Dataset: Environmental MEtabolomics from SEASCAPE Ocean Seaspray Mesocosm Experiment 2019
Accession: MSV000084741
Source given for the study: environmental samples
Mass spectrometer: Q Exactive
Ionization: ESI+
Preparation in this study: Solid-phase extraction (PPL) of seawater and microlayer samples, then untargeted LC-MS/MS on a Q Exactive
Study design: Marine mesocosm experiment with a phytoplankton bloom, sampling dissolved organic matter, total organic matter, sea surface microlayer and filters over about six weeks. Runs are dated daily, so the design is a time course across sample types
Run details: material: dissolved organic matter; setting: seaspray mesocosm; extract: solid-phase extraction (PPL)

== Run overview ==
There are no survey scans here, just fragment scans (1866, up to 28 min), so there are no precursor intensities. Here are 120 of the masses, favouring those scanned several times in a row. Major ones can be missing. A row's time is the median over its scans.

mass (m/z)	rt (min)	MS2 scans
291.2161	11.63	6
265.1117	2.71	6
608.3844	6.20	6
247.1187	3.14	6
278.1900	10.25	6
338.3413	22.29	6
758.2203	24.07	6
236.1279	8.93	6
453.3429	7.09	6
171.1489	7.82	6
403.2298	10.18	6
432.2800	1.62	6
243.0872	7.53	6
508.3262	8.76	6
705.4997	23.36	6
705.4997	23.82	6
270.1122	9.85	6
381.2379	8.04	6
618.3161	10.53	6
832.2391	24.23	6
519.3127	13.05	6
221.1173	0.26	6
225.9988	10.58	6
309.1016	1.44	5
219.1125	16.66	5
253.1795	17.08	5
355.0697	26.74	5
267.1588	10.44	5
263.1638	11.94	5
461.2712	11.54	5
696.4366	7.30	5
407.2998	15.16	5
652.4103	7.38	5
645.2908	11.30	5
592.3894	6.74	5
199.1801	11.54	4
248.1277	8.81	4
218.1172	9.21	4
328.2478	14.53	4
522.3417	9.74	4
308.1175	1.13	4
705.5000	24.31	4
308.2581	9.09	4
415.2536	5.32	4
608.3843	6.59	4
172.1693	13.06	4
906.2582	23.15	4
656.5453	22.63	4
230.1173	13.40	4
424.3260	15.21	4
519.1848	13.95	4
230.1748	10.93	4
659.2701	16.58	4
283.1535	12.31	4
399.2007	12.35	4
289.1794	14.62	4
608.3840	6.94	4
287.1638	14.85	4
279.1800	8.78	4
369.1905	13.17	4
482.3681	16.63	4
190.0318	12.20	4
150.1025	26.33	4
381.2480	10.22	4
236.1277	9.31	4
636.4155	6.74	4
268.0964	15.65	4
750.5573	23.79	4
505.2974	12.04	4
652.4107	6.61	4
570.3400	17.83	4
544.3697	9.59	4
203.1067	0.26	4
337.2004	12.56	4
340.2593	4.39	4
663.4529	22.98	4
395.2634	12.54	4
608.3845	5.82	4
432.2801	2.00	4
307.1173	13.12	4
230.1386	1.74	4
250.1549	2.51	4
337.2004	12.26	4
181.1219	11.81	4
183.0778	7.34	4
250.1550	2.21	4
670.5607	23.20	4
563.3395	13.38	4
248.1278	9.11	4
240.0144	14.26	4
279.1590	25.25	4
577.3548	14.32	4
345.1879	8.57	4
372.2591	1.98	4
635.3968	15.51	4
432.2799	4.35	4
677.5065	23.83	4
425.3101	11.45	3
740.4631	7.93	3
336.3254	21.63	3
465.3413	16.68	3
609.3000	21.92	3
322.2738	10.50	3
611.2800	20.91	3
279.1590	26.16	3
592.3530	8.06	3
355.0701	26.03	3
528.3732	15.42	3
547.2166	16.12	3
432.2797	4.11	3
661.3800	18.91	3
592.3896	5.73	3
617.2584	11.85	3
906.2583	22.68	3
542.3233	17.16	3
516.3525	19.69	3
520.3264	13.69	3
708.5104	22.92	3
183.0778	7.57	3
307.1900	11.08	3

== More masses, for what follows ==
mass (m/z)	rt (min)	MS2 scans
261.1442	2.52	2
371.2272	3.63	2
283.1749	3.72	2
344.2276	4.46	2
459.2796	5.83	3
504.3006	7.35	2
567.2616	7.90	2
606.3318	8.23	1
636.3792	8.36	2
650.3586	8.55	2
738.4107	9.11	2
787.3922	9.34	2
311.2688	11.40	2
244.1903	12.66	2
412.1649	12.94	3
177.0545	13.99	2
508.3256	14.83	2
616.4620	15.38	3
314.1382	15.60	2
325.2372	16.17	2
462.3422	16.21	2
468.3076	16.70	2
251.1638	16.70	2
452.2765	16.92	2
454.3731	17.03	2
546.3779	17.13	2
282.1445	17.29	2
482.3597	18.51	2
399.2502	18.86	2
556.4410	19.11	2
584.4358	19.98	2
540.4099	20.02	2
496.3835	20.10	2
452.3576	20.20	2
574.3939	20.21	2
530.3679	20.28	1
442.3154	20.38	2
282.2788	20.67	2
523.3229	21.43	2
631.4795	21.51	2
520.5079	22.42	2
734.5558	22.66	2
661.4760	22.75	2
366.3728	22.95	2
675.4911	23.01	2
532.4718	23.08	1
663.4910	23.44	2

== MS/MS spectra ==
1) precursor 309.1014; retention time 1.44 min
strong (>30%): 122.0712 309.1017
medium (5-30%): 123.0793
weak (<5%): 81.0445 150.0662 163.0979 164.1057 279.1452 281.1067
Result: Tentatively cycotiamine, CC(=C1CCOC(=O)S1)N(C=O)Cc1cnc(C)nc1N (C13H16N4O3S, [M+H]+). (p = 0.53).
Possible structures for C13H16N4O3S [M+H]+ (probability): cycotiamine, CC(=C1CCOC(=O)S1)N(C=O)Cc1cnc(C)nc1N: 53% | not listed: 47%

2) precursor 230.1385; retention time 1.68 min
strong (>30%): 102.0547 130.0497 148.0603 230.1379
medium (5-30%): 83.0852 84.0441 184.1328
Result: C11H19NO4, [M+H]+, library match (level 2). SMILES C(CC(=O)O)C(NC1CCCCC1)C(=O)O

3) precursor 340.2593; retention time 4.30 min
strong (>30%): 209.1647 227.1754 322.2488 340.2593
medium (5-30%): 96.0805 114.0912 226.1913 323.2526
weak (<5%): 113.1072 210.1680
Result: Losses from the precursor: H2O to 322.2488. [M+H]+ of C18H33N3O3, probably O=C1CCCCCNC(=O)CCCCCNC(=O)CCCCCN1. (p = 0.75). Likely class: Lactams.
Possible structures for C18H33N3O3 [M+H]+ (probability): O=C1CCCCCNC(=O)CCCCCNC(=O)CCCCCN1: 75% | not listed: 25%

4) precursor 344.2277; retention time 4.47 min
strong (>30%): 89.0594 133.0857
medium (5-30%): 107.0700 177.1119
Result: [M+NH4]+ of C14H30O8: heptaethylene glycol, OCCOCCOCCOCCOCCOCCOCCO. (p = 0.95). Likely class: Organooxygen compounds.
Possible structures for C14H30O8 [M+NH4]+ (probability): heptaethylene glycol, OCCOCCOCCOCCOCCOCCOCCO: 95% | not listed: 5%

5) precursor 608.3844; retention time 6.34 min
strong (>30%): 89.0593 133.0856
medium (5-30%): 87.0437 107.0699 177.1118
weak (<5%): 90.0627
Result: Level 3: C26H54O14 | [M+NH4]+ | HO-PEG13-OH or isomer | C(COCCOCCOCCO)OCCOCCOCCOCCOCCOCCOCCOCCOCCO

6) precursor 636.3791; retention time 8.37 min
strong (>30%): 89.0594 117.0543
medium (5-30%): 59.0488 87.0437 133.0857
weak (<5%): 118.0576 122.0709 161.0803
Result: [M+NH4]+ of C27H54O15, probably COC(=O)COCCOCCOCCOCCOCCOCCOCCOCCOCCOCCOCCOCCO. (p = 0.74). Likely class: Carboxylic acids and derivatives.
Possible structures for C27H54O15 [M+NH4]+ (probability): COC(=O)COCCOCCOCCOCCOCCOCCOCCOCCOCCOCCOCCOCCO: 74% | O=C(O)CCOCCOCCOCCOCCOCCOCCOCCOCCOCCOCCOCCOCCO: 6% | not listed: 20%

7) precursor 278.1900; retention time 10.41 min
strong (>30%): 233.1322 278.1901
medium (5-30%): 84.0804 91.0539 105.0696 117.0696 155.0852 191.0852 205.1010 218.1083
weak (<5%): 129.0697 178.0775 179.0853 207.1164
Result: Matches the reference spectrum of Amitriptyline. Formula C20H23N, ion [M+H]+, structure CN(C)CCC=C1c2ccccc2CCc2ccccc21. Belongs to Benzenoids / Dibenzocycloheptenes.

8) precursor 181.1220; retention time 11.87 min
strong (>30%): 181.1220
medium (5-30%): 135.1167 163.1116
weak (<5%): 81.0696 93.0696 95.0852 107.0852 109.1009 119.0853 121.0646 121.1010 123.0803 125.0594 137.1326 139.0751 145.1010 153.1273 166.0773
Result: [M+H]+, C11H16O2, CC1(C)CCCC2(C)OC(=O)C=C12, Dihydroactinidiolide [level 2]. Belongs to Benzofurans.

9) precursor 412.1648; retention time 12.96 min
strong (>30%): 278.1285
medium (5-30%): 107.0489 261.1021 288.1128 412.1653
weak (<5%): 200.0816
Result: C25H21N3O3, seen as [M+H]+. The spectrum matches Coelenteramide, c1ccccc1Cc1nc(-c2ccc(O)cc2)cnc1N=C(O)Cc1ccc(O)cc1 (MSI level 2). (Benzenoids / Benzene and substituted derivatives)

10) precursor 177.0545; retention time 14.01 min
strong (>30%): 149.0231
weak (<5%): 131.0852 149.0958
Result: Losses from the precursor: C2H4 to 149.0231. Tentatively Monoethyl phthalate, CCOC(=O)c1ccccc1C(=O)O (C10H10O4, [M+H-H2O]+). (p = 0.65).
Possible structures for C10H10O4 [M+H-H2O]+ (probability): Monoethyl phthalate, CCOC(=O)c1ccccc1C(=O)O: 65% | not listed: 35%

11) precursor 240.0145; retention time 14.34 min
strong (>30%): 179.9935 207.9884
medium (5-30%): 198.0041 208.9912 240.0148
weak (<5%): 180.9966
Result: Losses from the precursor: CH4O to 207.9884, C2H4O2 to 179.9935. [M+H]+ of C10H9NO2S2, probably methyl 2-(1,3-benzothiazol-2-ylsulfanyl)acetate, COC(=O)CSc1nc2ccccc2s1. (p = 0.80). Likely class: Benzothiazoles.
Possible structures for C10H9NO2S2 [M+H]+ (probability): methyl 2-(1,3-benzothiazol-2-ylsulfanyl)acetate, COC(=O)CSc1nc2ccccc2s1: 80% | not listed: 20%

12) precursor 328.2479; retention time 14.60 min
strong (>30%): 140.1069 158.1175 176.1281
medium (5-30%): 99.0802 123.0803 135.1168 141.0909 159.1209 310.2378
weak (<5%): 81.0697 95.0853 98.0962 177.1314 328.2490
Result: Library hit: CC(C)CC1NC(=O)CCCCCCCC(C)OC(=O)CC1O; C18H33NO4; [M+H]+.

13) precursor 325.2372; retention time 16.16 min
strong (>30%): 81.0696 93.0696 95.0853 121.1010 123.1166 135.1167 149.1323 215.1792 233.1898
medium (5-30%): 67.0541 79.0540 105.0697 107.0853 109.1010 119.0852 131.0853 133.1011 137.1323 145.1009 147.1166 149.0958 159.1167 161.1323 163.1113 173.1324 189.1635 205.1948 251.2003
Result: Probably MG 16:3, C19H32O4, as [M+H]+. (p = 0.88)

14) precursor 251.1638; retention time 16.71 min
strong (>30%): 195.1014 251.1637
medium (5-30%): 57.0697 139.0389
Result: Losses from the precursor: C4H8 to 195.1014. Tentatively 3,5-Di-Tert-Butyl-4-Hydroxybenzoic Acid, CC(C)(C)c1cc(C(=O)O)cc(C(C)(C)C)c1O (C15H22O3, [M+H]+). (p = 0.57). Likely class: Benzene and substituted derivatives.
Possible structures for C15H22O3 [M+H]+ (probability): 3,5-Di-Tert-Butyl-4-Hydroxybenzoic Acid, CC(C)(C)c1cc(C(=O)O)cc(C(C)(C)C)c1O: 57% | not listed: 43%

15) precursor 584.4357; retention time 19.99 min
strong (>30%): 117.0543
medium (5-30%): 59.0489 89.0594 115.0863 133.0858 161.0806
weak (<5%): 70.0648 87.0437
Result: Tentatively CCCCCCCCCCCCOCCOCCOCCOCCOCCOCCOCCOCC(=O)OC or a related isomer (C29H58O10, [M+NH4]+). (p = 0.62) Likely class: Carboxylic acids and derivatives.

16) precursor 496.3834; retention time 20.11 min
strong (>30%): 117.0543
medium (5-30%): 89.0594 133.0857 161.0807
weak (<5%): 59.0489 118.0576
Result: [M+NH4]+ of C25H50O8; probably CCCCCCCCCCCCOCCOCCOCCOCCOCCOCC(=O)OC or a near isomer. (p = 0.73) Likely class: Carboxylic acids and derivatives.

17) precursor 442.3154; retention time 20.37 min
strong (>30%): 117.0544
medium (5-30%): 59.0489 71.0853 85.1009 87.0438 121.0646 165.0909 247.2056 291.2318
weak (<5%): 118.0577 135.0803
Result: Tentatively CCCCCCCCCc1ccc(OCCOCCOCCOCC(=O)OC)cc1 or a related isomer (C24H40O6, [M+NH4]+). (p = 0.52). Likely class: Phenol ethers.
Possible structures for C24H40O6 [M+NH4]+ (probability): CCCCCCCCCc1ccc(OCCOCCOCCOCC(=O)OC)cc1: 43% | CCCCCCC(C)(C)c1ccc(OCCOCCOCCOCC(=O)OC)cc1 (in silico): 4% | not listed: 53%

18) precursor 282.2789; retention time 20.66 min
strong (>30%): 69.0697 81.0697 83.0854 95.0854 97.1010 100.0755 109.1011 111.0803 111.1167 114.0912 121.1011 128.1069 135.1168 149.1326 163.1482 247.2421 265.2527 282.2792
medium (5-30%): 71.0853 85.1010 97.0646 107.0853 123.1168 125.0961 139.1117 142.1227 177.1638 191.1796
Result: Losses from the precursor: NH3 to 265.2527, H2O + NH3 to 247.2421. A weak lead: FA 18:1 amide, C18H35NO, [M+H]+. (p = 0.52)

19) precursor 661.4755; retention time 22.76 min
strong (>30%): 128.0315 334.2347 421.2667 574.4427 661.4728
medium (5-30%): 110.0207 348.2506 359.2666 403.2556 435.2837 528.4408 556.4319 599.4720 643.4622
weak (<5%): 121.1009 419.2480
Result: Tentatively CC(C)CCCCCCCC=CCCC(=O)OC(CCCCCCCCCCC(C)C)CC(=O)NCC(=O)NC(CO)C(=O)O or a related isomer (C36H66N2O7, [M+Na]+). (p = 0.52) Likely class: Carboxylic acids and derivatives.

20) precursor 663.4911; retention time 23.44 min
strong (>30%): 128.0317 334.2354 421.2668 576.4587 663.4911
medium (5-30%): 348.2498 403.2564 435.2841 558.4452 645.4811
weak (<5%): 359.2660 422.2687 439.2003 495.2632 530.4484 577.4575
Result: Losses from the precursor: H2O to 645.4811. Tentatively Topostin D (D640), CCCCCCCCCCCCCC(CC(=O)NCC(=O)NC(CO)C(=O)O)OC(=O)CCCCCCCCCCCC(C)C or a related isomer (C36H68N2O7, [M+Na]+). (p = 0.52) Likely class: Carboxylic acids and derivatives.

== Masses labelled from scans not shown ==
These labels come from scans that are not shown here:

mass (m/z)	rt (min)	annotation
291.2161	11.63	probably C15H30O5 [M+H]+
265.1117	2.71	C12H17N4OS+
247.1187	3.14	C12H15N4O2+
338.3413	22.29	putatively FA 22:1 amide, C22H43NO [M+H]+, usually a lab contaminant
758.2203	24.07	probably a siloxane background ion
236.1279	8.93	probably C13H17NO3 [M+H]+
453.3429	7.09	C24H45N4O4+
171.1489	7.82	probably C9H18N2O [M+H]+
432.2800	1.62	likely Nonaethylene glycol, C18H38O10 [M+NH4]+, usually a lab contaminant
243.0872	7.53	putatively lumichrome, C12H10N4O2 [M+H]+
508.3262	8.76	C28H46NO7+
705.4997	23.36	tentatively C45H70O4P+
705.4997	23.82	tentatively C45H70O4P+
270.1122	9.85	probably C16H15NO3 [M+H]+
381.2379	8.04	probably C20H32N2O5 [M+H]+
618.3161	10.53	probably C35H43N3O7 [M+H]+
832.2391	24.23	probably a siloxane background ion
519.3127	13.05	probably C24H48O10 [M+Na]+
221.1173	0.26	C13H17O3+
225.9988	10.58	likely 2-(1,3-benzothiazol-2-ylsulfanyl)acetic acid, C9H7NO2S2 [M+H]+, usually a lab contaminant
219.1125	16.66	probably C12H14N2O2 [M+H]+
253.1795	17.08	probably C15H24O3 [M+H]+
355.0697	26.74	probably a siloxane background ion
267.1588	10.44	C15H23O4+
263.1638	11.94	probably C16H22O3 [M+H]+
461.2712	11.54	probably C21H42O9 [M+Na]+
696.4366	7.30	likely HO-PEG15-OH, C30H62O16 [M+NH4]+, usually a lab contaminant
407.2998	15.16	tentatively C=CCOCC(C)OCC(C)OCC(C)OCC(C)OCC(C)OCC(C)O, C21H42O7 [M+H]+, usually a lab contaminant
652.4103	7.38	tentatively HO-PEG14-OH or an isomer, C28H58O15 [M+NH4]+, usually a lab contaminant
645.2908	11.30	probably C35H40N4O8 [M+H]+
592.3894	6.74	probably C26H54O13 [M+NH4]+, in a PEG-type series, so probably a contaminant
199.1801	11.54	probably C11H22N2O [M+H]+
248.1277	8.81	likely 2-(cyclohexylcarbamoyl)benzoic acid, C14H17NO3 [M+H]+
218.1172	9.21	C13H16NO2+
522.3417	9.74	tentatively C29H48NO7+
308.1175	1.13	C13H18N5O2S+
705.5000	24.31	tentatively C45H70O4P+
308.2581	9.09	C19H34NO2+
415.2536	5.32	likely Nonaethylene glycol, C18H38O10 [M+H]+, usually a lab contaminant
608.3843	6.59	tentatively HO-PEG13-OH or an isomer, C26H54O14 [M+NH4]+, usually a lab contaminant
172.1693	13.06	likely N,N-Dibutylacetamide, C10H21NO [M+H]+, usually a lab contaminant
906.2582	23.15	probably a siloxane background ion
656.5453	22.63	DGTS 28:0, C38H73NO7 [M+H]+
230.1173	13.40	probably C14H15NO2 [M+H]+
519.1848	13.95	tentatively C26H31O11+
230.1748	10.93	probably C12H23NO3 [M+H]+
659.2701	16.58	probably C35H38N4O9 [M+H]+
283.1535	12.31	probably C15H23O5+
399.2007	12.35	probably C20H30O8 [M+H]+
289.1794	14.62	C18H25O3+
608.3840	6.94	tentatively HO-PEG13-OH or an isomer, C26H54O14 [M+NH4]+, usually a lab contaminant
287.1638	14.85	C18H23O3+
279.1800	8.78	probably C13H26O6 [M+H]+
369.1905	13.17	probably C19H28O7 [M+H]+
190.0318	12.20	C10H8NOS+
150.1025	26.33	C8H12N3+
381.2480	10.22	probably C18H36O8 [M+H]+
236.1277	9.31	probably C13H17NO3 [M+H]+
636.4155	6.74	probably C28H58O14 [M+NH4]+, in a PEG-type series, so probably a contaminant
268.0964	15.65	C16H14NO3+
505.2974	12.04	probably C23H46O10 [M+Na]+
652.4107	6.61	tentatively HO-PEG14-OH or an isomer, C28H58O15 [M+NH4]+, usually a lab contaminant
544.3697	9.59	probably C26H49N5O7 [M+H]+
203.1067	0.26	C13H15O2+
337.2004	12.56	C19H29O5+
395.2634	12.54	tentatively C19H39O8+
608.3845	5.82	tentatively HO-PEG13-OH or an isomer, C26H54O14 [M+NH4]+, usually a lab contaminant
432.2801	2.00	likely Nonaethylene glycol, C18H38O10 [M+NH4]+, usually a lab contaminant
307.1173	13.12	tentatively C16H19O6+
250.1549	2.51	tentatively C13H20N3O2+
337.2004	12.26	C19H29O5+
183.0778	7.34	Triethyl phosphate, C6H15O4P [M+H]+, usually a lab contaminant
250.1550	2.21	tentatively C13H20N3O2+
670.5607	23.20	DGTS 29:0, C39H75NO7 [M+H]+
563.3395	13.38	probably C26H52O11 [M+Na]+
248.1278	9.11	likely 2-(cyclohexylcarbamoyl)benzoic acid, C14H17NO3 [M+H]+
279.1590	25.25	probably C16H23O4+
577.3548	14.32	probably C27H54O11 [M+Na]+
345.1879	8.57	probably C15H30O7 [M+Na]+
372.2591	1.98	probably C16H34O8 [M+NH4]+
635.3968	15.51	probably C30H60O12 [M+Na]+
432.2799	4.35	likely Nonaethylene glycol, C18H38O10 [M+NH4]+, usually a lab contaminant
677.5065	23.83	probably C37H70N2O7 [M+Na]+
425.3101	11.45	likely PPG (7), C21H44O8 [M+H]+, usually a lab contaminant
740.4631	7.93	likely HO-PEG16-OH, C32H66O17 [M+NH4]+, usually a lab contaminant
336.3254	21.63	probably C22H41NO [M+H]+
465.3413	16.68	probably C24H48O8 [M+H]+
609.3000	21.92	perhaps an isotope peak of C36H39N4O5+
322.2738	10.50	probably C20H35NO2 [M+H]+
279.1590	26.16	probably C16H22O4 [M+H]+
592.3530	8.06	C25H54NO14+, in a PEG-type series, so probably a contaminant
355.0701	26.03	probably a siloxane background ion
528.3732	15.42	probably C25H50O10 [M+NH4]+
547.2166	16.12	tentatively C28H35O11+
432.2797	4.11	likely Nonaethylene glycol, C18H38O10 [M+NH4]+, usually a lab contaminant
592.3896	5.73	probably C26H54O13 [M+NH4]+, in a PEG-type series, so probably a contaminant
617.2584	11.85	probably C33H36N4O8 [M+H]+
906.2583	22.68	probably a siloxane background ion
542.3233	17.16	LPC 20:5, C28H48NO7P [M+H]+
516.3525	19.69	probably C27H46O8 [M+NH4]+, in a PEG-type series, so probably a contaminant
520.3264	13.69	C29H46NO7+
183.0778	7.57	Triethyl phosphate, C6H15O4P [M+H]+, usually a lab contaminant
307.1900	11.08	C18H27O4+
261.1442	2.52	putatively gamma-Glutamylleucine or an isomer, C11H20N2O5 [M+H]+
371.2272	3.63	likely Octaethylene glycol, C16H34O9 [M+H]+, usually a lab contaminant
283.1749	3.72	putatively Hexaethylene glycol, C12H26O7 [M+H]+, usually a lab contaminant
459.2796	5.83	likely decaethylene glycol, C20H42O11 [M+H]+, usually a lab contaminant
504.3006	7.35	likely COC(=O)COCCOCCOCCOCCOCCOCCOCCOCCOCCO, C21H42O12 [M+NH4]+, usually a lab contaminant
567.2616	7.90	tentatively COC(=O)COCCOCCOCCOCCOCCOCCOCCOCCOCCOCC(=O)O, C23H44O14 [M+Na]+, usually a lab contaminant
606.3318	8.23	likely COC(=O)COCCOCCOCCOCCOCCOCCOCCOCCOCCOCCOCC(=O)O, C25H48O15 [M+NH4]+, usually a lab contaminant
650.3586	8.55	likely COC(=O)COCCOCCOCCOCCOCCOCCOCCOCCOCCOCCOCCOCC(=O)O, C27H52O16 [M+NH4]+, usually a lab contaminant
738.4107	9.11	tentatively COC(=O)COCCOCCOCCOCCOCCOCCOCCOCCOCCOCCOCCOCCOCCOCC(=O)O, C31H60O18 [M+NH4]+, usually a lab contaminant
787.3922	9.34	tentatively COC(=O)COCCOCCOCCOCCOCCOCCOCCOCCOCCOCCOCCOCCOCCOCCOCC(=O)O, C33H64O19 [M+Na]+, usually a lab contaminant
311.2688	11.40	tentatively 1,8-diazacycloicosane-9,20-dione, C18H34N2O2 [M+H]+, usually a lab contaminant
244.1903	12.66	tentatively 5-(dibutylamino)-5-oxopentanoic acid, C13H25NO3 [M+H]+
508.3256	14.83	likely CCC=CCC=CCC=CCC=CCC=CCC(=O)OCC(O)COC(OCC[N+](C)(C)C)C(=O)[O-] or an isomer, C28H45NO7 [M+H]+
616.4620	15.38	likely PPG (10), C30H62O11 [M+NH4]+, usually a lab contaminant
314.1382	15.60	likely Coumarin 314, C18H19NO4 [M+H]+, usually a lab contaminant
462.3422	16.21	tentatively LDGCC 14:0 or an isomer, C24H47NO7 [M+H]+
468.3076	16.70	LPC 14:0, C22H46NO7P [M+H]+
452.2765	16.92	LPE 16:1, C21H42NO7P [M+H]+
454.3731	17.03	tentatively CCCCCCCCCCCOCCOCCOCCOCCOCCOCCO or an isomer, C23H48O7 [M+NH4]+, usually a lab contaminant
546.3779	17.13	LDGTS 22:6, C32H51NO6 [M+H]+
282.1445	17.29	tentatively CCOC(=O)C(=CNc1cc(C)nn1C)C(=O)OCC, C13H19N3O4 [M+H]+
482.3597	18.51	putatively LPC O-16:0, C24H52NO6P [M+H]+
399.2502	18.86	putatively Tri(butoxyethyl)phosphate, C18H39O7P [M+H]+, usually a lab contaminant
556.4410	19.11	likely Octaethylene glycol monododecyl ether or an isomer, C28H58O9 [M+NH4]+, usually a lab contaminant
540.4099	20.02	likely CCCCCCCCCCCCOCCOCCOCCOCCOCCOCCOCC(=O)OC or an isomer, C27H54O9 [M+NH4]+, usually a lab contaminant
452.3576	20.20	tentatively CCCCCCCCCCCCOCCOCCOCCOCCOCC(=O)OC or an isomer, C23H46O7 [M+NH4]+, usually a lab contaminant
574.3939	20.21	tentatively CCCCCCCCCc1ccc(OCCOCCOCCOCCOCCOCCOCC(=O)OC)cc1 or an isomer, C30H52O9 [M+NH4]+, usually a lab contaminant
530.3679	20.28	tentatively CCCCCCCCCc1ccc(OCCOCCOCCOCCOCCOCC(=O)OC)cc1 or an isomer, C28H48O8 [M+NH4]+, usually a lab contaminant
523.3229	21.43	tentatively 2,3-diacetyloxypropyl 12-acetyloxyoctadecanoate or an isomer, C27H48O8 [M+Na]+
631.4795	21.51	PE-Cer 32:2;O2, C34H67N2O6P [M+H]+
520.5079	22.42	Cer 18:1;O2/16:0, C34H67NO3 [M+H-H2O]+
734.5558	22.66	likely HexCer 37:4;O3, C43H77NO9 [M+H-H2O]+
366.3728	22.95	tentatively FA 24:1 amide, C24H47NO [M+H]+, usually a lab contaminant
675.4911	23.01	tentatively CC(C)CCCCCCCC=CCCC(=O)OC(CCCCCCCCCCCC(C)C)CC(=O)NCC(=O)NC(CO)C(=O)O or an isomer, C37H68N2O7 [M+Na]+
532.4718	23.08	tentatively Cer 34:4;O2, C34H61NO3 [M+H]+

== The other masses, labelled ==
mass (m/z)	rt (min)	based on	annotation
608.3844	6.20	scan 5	tentatively HO-PEG13-OH or an isomer, C26H54O14 [M+NH4]+, usually a lab contaminant
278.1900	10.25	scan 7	putatively Amitriptyline, C20H23N [M+H]+
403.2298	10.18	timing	probably [M+Na]+ of the molecule that gives 381.2480 (C18H36O8)
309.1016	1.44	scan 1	tentatively cycotiamine, C13H16N4O3S [M+H]+
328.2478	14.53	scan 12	putatively CC(C)CC1NC(=O)CCCCCCCC(C)OC(=O)CC1O, C18H33NO4 [M+H]+
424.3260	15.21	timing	probably [M+NH4]+ of the molecule that gives 407.2998 (tentatively C=CCOCC(C)OCC(C)OCC(C)OCC(C)OCC(C)OCC(C)O), usually a lab contaminant
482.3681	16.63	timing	probably [M+NH4]+ of the molecule that gives 465.3413 (C24H48O8)
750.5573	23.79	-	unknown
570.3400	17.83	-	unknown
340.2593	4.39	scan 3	likely O=C1CCCCCNC(=O)CCCCCNC(=O)CCCCCN1, C18H33N3O3 [M+H]+, usually a lab contaminant
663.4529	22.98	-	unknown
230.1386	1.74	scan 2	putatively O=C(O)CCC(NC1CCCCC1)C(=O)O, C11H19NO4 [M+H]+
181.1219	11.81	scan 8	putatively Dihydroactinidiolide, C11H16O2 [M+H]+
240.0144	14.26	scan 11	likely methyl 2-(1,3-benzothiazol-2-ylsulfanyl)acetate, C10H9NO2S2 [M+H]+, usually a lab contaminant
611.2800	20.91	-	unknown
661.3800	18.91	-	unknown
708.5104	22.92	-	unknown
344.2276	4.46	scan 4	heptaethylene glycol, C14H30O8 [M+NH4]+, usually a lab contaminant
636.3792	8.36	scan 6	likely COC(=O)COCCOCCOCCOCCOCCOCCOCCOCCOCCOCCOCCOCCO, C27H54O15 [M+NH4]+, usually a lab contaminant
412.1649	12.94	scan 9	putatively Coelenteramide, C25H21N3O3 [M+H]+
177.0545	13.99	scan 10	tentatively Monoethyl phthalate, C10H10O4 [M+H-H2O]+, usually a lab contaminant
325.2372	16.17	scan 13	likely MG 16:3, C19H32O4 [M+H]+
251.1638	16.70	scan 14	tentatively 3,5-Di-Tert-Butyl-4-Hydroxybenzoic Acid, C15H22O3 [M+H]+, usually a lab contaminant
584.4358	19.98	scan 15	tentatively CCCCCCCCCCCCOCCOCCOCCOCCOCCOCCOCCOCC(=O)OC or an isomer, C29H58O10 [M+NH4]+, usually a lab contaminant
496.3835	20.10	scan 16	likely CCCCCCCCCCCCOCCOCCOCCOCCOCCOCC(=O)OC or an isomer, C25H50O8 [M+NH4]+, usually a lab contaminant
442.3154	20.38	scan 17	tentatively CCCCCCCCCc1ccc(OCCOCCOCCOCC(=O)OC)cc1 or an isomer, C24H40O6 [M+NH4]+, usually a lab contaminant
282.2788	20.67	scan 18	tentatively FA 18:1 amide, C18H35NO [M+H]+, usually a lab contaminant
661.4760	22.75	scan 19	tentatively CC(C)CCCCCCCC=CCCC(=O)OC(CCCCCCCCCCC(C)C)CC(=O)NCC(=O)NC(CO)C(=O)O or an isomer, C36H66N2O7 [M+Na]+
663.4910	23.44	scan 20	tentatively Topostin D (D640) or an isomer, C36H68N2O7 [M+Na]+

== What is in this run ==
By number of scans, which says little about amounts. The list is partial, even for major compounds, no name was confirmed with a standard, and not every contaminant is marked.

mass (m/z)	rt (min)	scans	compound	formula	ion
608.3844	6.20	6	tentatively HO-PEG13-OH or an isomer, usually a lab contaminant	C26H54O14	[M+NH4]+
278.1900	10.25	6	putatively Amitriptyline	C20H23N	[M+H]+
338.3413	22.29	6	putatively FA 22:1 amide, usually a lab contaminant	C22H43NO	[M+H]+
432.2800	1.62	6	likely Nonaethylene glycol, usually a lab contaminant	C18H38O10	[M+NH4]+
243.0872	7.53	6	putatively lumichrome	C12H10N4O2	[M+H]+
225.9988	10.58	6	likely 2-(1,3-benzothiazol-2-ylsulfanyl)acetic acid, usually a lab contaminant	C9H7NO2S2	[M+H]+
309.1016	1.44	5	tentatively cycotiamine	C13H16N4O3S	[M+H]+
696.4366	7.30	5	likely HO-PEG15-OH, usually a lab contaminant	C30H62O16	[M+NH4]+
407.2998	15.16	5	tentatively C=CCOCC(C)OCC(C)OCC(C)OCC(C)OCC(C)OCC(C)O, usually a lab contaminant	C21H42O7	[M+H]+
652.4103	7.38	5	tentatively HO-PEG14-OH or an isomer, usually a lab contaminant	C28H58O15	[M+NH4]+
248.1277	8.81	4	likely 2-(cyclohexylcarbamoyl)benzoic acid	C14H17NO3	[M+H]+
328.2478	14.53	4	putatively CC(C)CC1NC(=O)CCCCCCCC(C)OC(=O)CC1O	C18H33NO4	[M+H]+
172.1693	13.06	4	likely N,N-Dibutylacetamide, usually a lab contaminant	C10H21NO	[M+H]+
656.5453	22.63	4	DGTS 28:0	C38H73NO7	[M+H]+
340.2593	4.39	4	likely O=C1CCCCCNC(=O)CCCCCNC(=O)CCCCCN1, usually a lab contaminant	C18H33N3O3	[M+H]+
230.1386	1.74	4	putatively O=C(O)CCC(NC1CCCCC1)C(=O)O	C11H19NO4	[M+H]+
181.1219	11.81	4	putatively Dihydroactinidiolide	C11H16O2	[M+H]+
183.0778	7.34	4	Triethyl phosphate, usually a lab contaminant	C6H15O4P	[M+H]+
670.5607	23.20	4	DGTS 29:0	C39H75NO7	[M+H]+
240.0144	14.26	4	likely methyl 2-(1,3-benzothiazol-2-ylsulfanyl)acetate, usually a lab contaminant	C10H9NO2S2	[M+H]+
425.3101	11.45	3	likely PPG (7), usually a lab contaminant	C21H44O8	[M+H]+
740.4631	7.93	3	likely HO-PEG16-OH, usually a lab contaminant	C32H66O17	[M+NH4]+
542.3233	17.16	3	LPC 20:5	C28H48NO7P	[M+H]+
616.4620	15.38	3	likely PPG (10), usually a lab contaminant	C30H62O11	[M+NH4]+
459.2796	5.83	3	likely decaethylene glycol, usually a lab contaminant	C20H42O11	[M+H]+
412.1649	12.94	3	putatively Coelenteramide	C25H21N3O3	[M+H]+
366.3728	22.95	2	tentatively FA 24:1 amide, usually a lab contaminant	C24H47NO	[M+H]+
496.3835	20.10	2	likely CCCCCCCCCCCCOCCOCCOCCOCCOCCOCC(=O)OC or an isomer, usually a lab contaminant	C25H50O8	[M+NH4]+
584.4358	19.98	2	tentatively CCCCCCCCCCCCOCCOCCOCCOCCOCCOCCOCCOCC(=O)OC or an isomer, usually a lab contaminant	C29H58O10	[M+NH4]+
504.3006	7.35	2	likely COC(=O)COCCOCCOCCOCCOCCOCCOCCOCCOCCO, usually a lab contaminant	C21H42O12	[M+NH4]+
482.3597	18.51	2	putatively LPC O-16:0	C24H52NO6P	[M+H]+
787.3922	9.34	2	tentatively COC(=O)COCCOCCOCCOCCOCCOCCOCCOCCOCCOCCOCCOCCOCCOCCOCC(=O)O, usually a lab contaminant	C33H64O19	[M+Na]+
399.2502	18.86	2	putatively Tri(butoxyethyl)phosphate, usually a lab contaminant	C18H39O7P	[M+H]+
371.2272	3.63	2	likely Octaethylene glycol, usually a lab contaminant	C16H34O9	[M+H]+
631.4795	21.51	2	PE-Cer 32:2;O2	C34H67N2O6P	[M+H]+
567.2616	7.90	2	tentatively COC(=O)COCCOCCOCCOCCOCCOCCOCCOCCOCCOCC(=O)O, usually a lab contaminant	C23H44O14	[M+Na]+
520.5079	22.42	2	Cer 18:1;O2/16:0	C34H67NO3	[M+H-H2O]+
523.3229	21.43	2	tentatively 2,3-diacetyloxypropyl 12-acetyloxyoctadecanoate or an isomer	C27H48O8	[M+Na]+
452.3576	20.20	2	tentatively CCCCCCCCCCCCOCCOCCOCCOCCOCC(=O)OC or an isomer, usually a lab contaminant	C23H46O7	[M+NH4]+
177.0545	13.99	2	tentatively Monoethyl phthalate, usually a lab contaminant	C10H10O4	[M+H-H2O]+
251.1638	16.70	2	tentatively 3,5-Di-Tert-Butyl-4-Hydroxybenzoic Acid, usually a lab contaminant	C15H22O3	[M+H]+
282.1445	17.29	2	tentatively CCOC(=O)C(=CNc1cc(C)nn1C)C(=O)OCC	C13H19N3O4	[M+H]+
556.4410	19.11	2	likely Octaethylene glycol monododecyl ether or an isomer, usually a lab contaminant	C28H58O9	[M+NH4]+
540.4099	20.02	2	likely CCCCCCCCCCCCOCCOCCOCCOCCOCCOCCOCC(=O)OC or an isomer, usually a lab contaminant	C27H54O9	[M+NH4]+
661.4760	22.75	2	tentatively CC(C)CCCCCCCC=CCCC(=O)OC(CCCCCCCCCCC(C)C)CC(=O)NCC(=O)NC(CO)C(=O)O or an isomer	C36H66N2O7	[M+Na]+
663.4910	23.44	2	tentatively Topostin D (D640) or an isomer	C36H68N2O7	[M+Na]+
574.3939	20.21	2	tentatively CCCCCCCCCc1ccc(OCCOCCOCCOCCOCCOCCOCC(=O)OC)cc1 or an isomer, usually a lab contaminant	C30H52O9	[M+NH4]+
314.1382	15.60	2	likely Coumarin 314, usually a lab contaminant	C18H19NO4	[M+H]+
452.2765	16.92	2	LPE 16:1	C21H42NO7P	[M+H]+
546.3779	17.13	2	LDGTS 22:6	C32H51NO6	[M+H]+
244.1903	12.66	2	tentatively 5-(dibutylamino)-5-oxopentanoic acid	C13H25NO3	[M+H]+
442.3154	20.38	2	tentatively CCCCCCCCCc1ccc(OCCOCCOCCOCC(=O)OC)cc1 or an isomer, usually a lab contaminant	C24H40O6	[M+NH4]+
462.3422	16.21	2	tentatively LDGCC 14:0 or an isomer	C24H47NO7	[M+H]+
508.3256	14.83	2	likely CCC=CCC=CCC=CCC=CCC=CCC(=O)OCC(O)COC(OCC[N+](C)(C)C)C(=O)[O-] or an isomer	C28H45NO7	[M+H]+
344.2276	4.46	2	heptaethylene glycol, usually a lab contaminant	C14H30O8	[M+NH4]+
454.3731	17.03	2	tentatively CCCCCCCCCCCOCCOCCOCCOCCOCCOCCO or an isomer, usually a lab contaminant	C23H48O7	[M+NH4]+
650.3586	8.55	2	likely COC(=O)COCCOCCOCCOCCOCCOCCOCCOCCOCCOCCOCCOCC(=O)O, usually a lab contaminant	C27H52O16	[M+NH4]+
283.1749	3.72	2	putatively Hexaethylene glycol, usually a lab contaminant	C12H26O7	[M+H]+
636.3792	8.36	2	likely COC(=O)COCCOCCOCCOCCOCCOCCOCCOCCOCCOCCOCCOCCO, usually a lab contaminant	C27H54O15	[M+NH4]+
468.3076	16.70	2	LPC 14:0	C22H46NO7P	[M+H]+
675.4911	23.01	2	tentatively CC(C)CCCCCCCC=CCCC(=O)OC(CCCCCCCCCCCC(C)C)CC(=O)NCC(=O)NC(CO)C(=O)O or an isomer	C37H68N2O7	[M+Na]+
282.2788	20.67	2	tentatively FA 18:1 amide, usually a lab contaminant	C18H35NO	[M+H]+
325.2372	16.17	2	likely MG 16:3	C19H32O4	[M+H]+
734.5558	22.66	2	likely HexCer 37:4;O3	C43H77NO9	[M+H-H2O]+
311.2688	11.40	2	tentatively 1,8-diazacycloicosane-9,20-dione, usually a lab contaminant	C18H34N2O2	[M+H]+
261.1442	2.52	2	putatively gamma-Glutamylleucine or an isomer	C11H20N2O5	[M+H]+
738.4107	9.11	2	tentatively COC(=O)COCCOCCOCCOCCOCCOCCOCCOCCOCCOCCOCCOCCOCCOCC(=O)O, usually a lab contaminant	C31H60O18	[M+NH4]+
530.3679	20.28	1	tentatively CCCCCCCCCc1ccc(OCCOCCOCCOCCOCCOCC(=O)OC)cc1 or an isomer, usually a lab contaminant	C28H48O8	[M+NH4]+
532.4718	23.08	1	tentatively Cer 34:4;O2	C34H61NO3	[M+H]+
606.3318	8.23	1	likely COC(=O)COCCOCCOCCOCCOCCOCCOCCOCCOCCOCCOCC(=O)O, usually a lab contaminant	C25H48O15	[M+NH4]+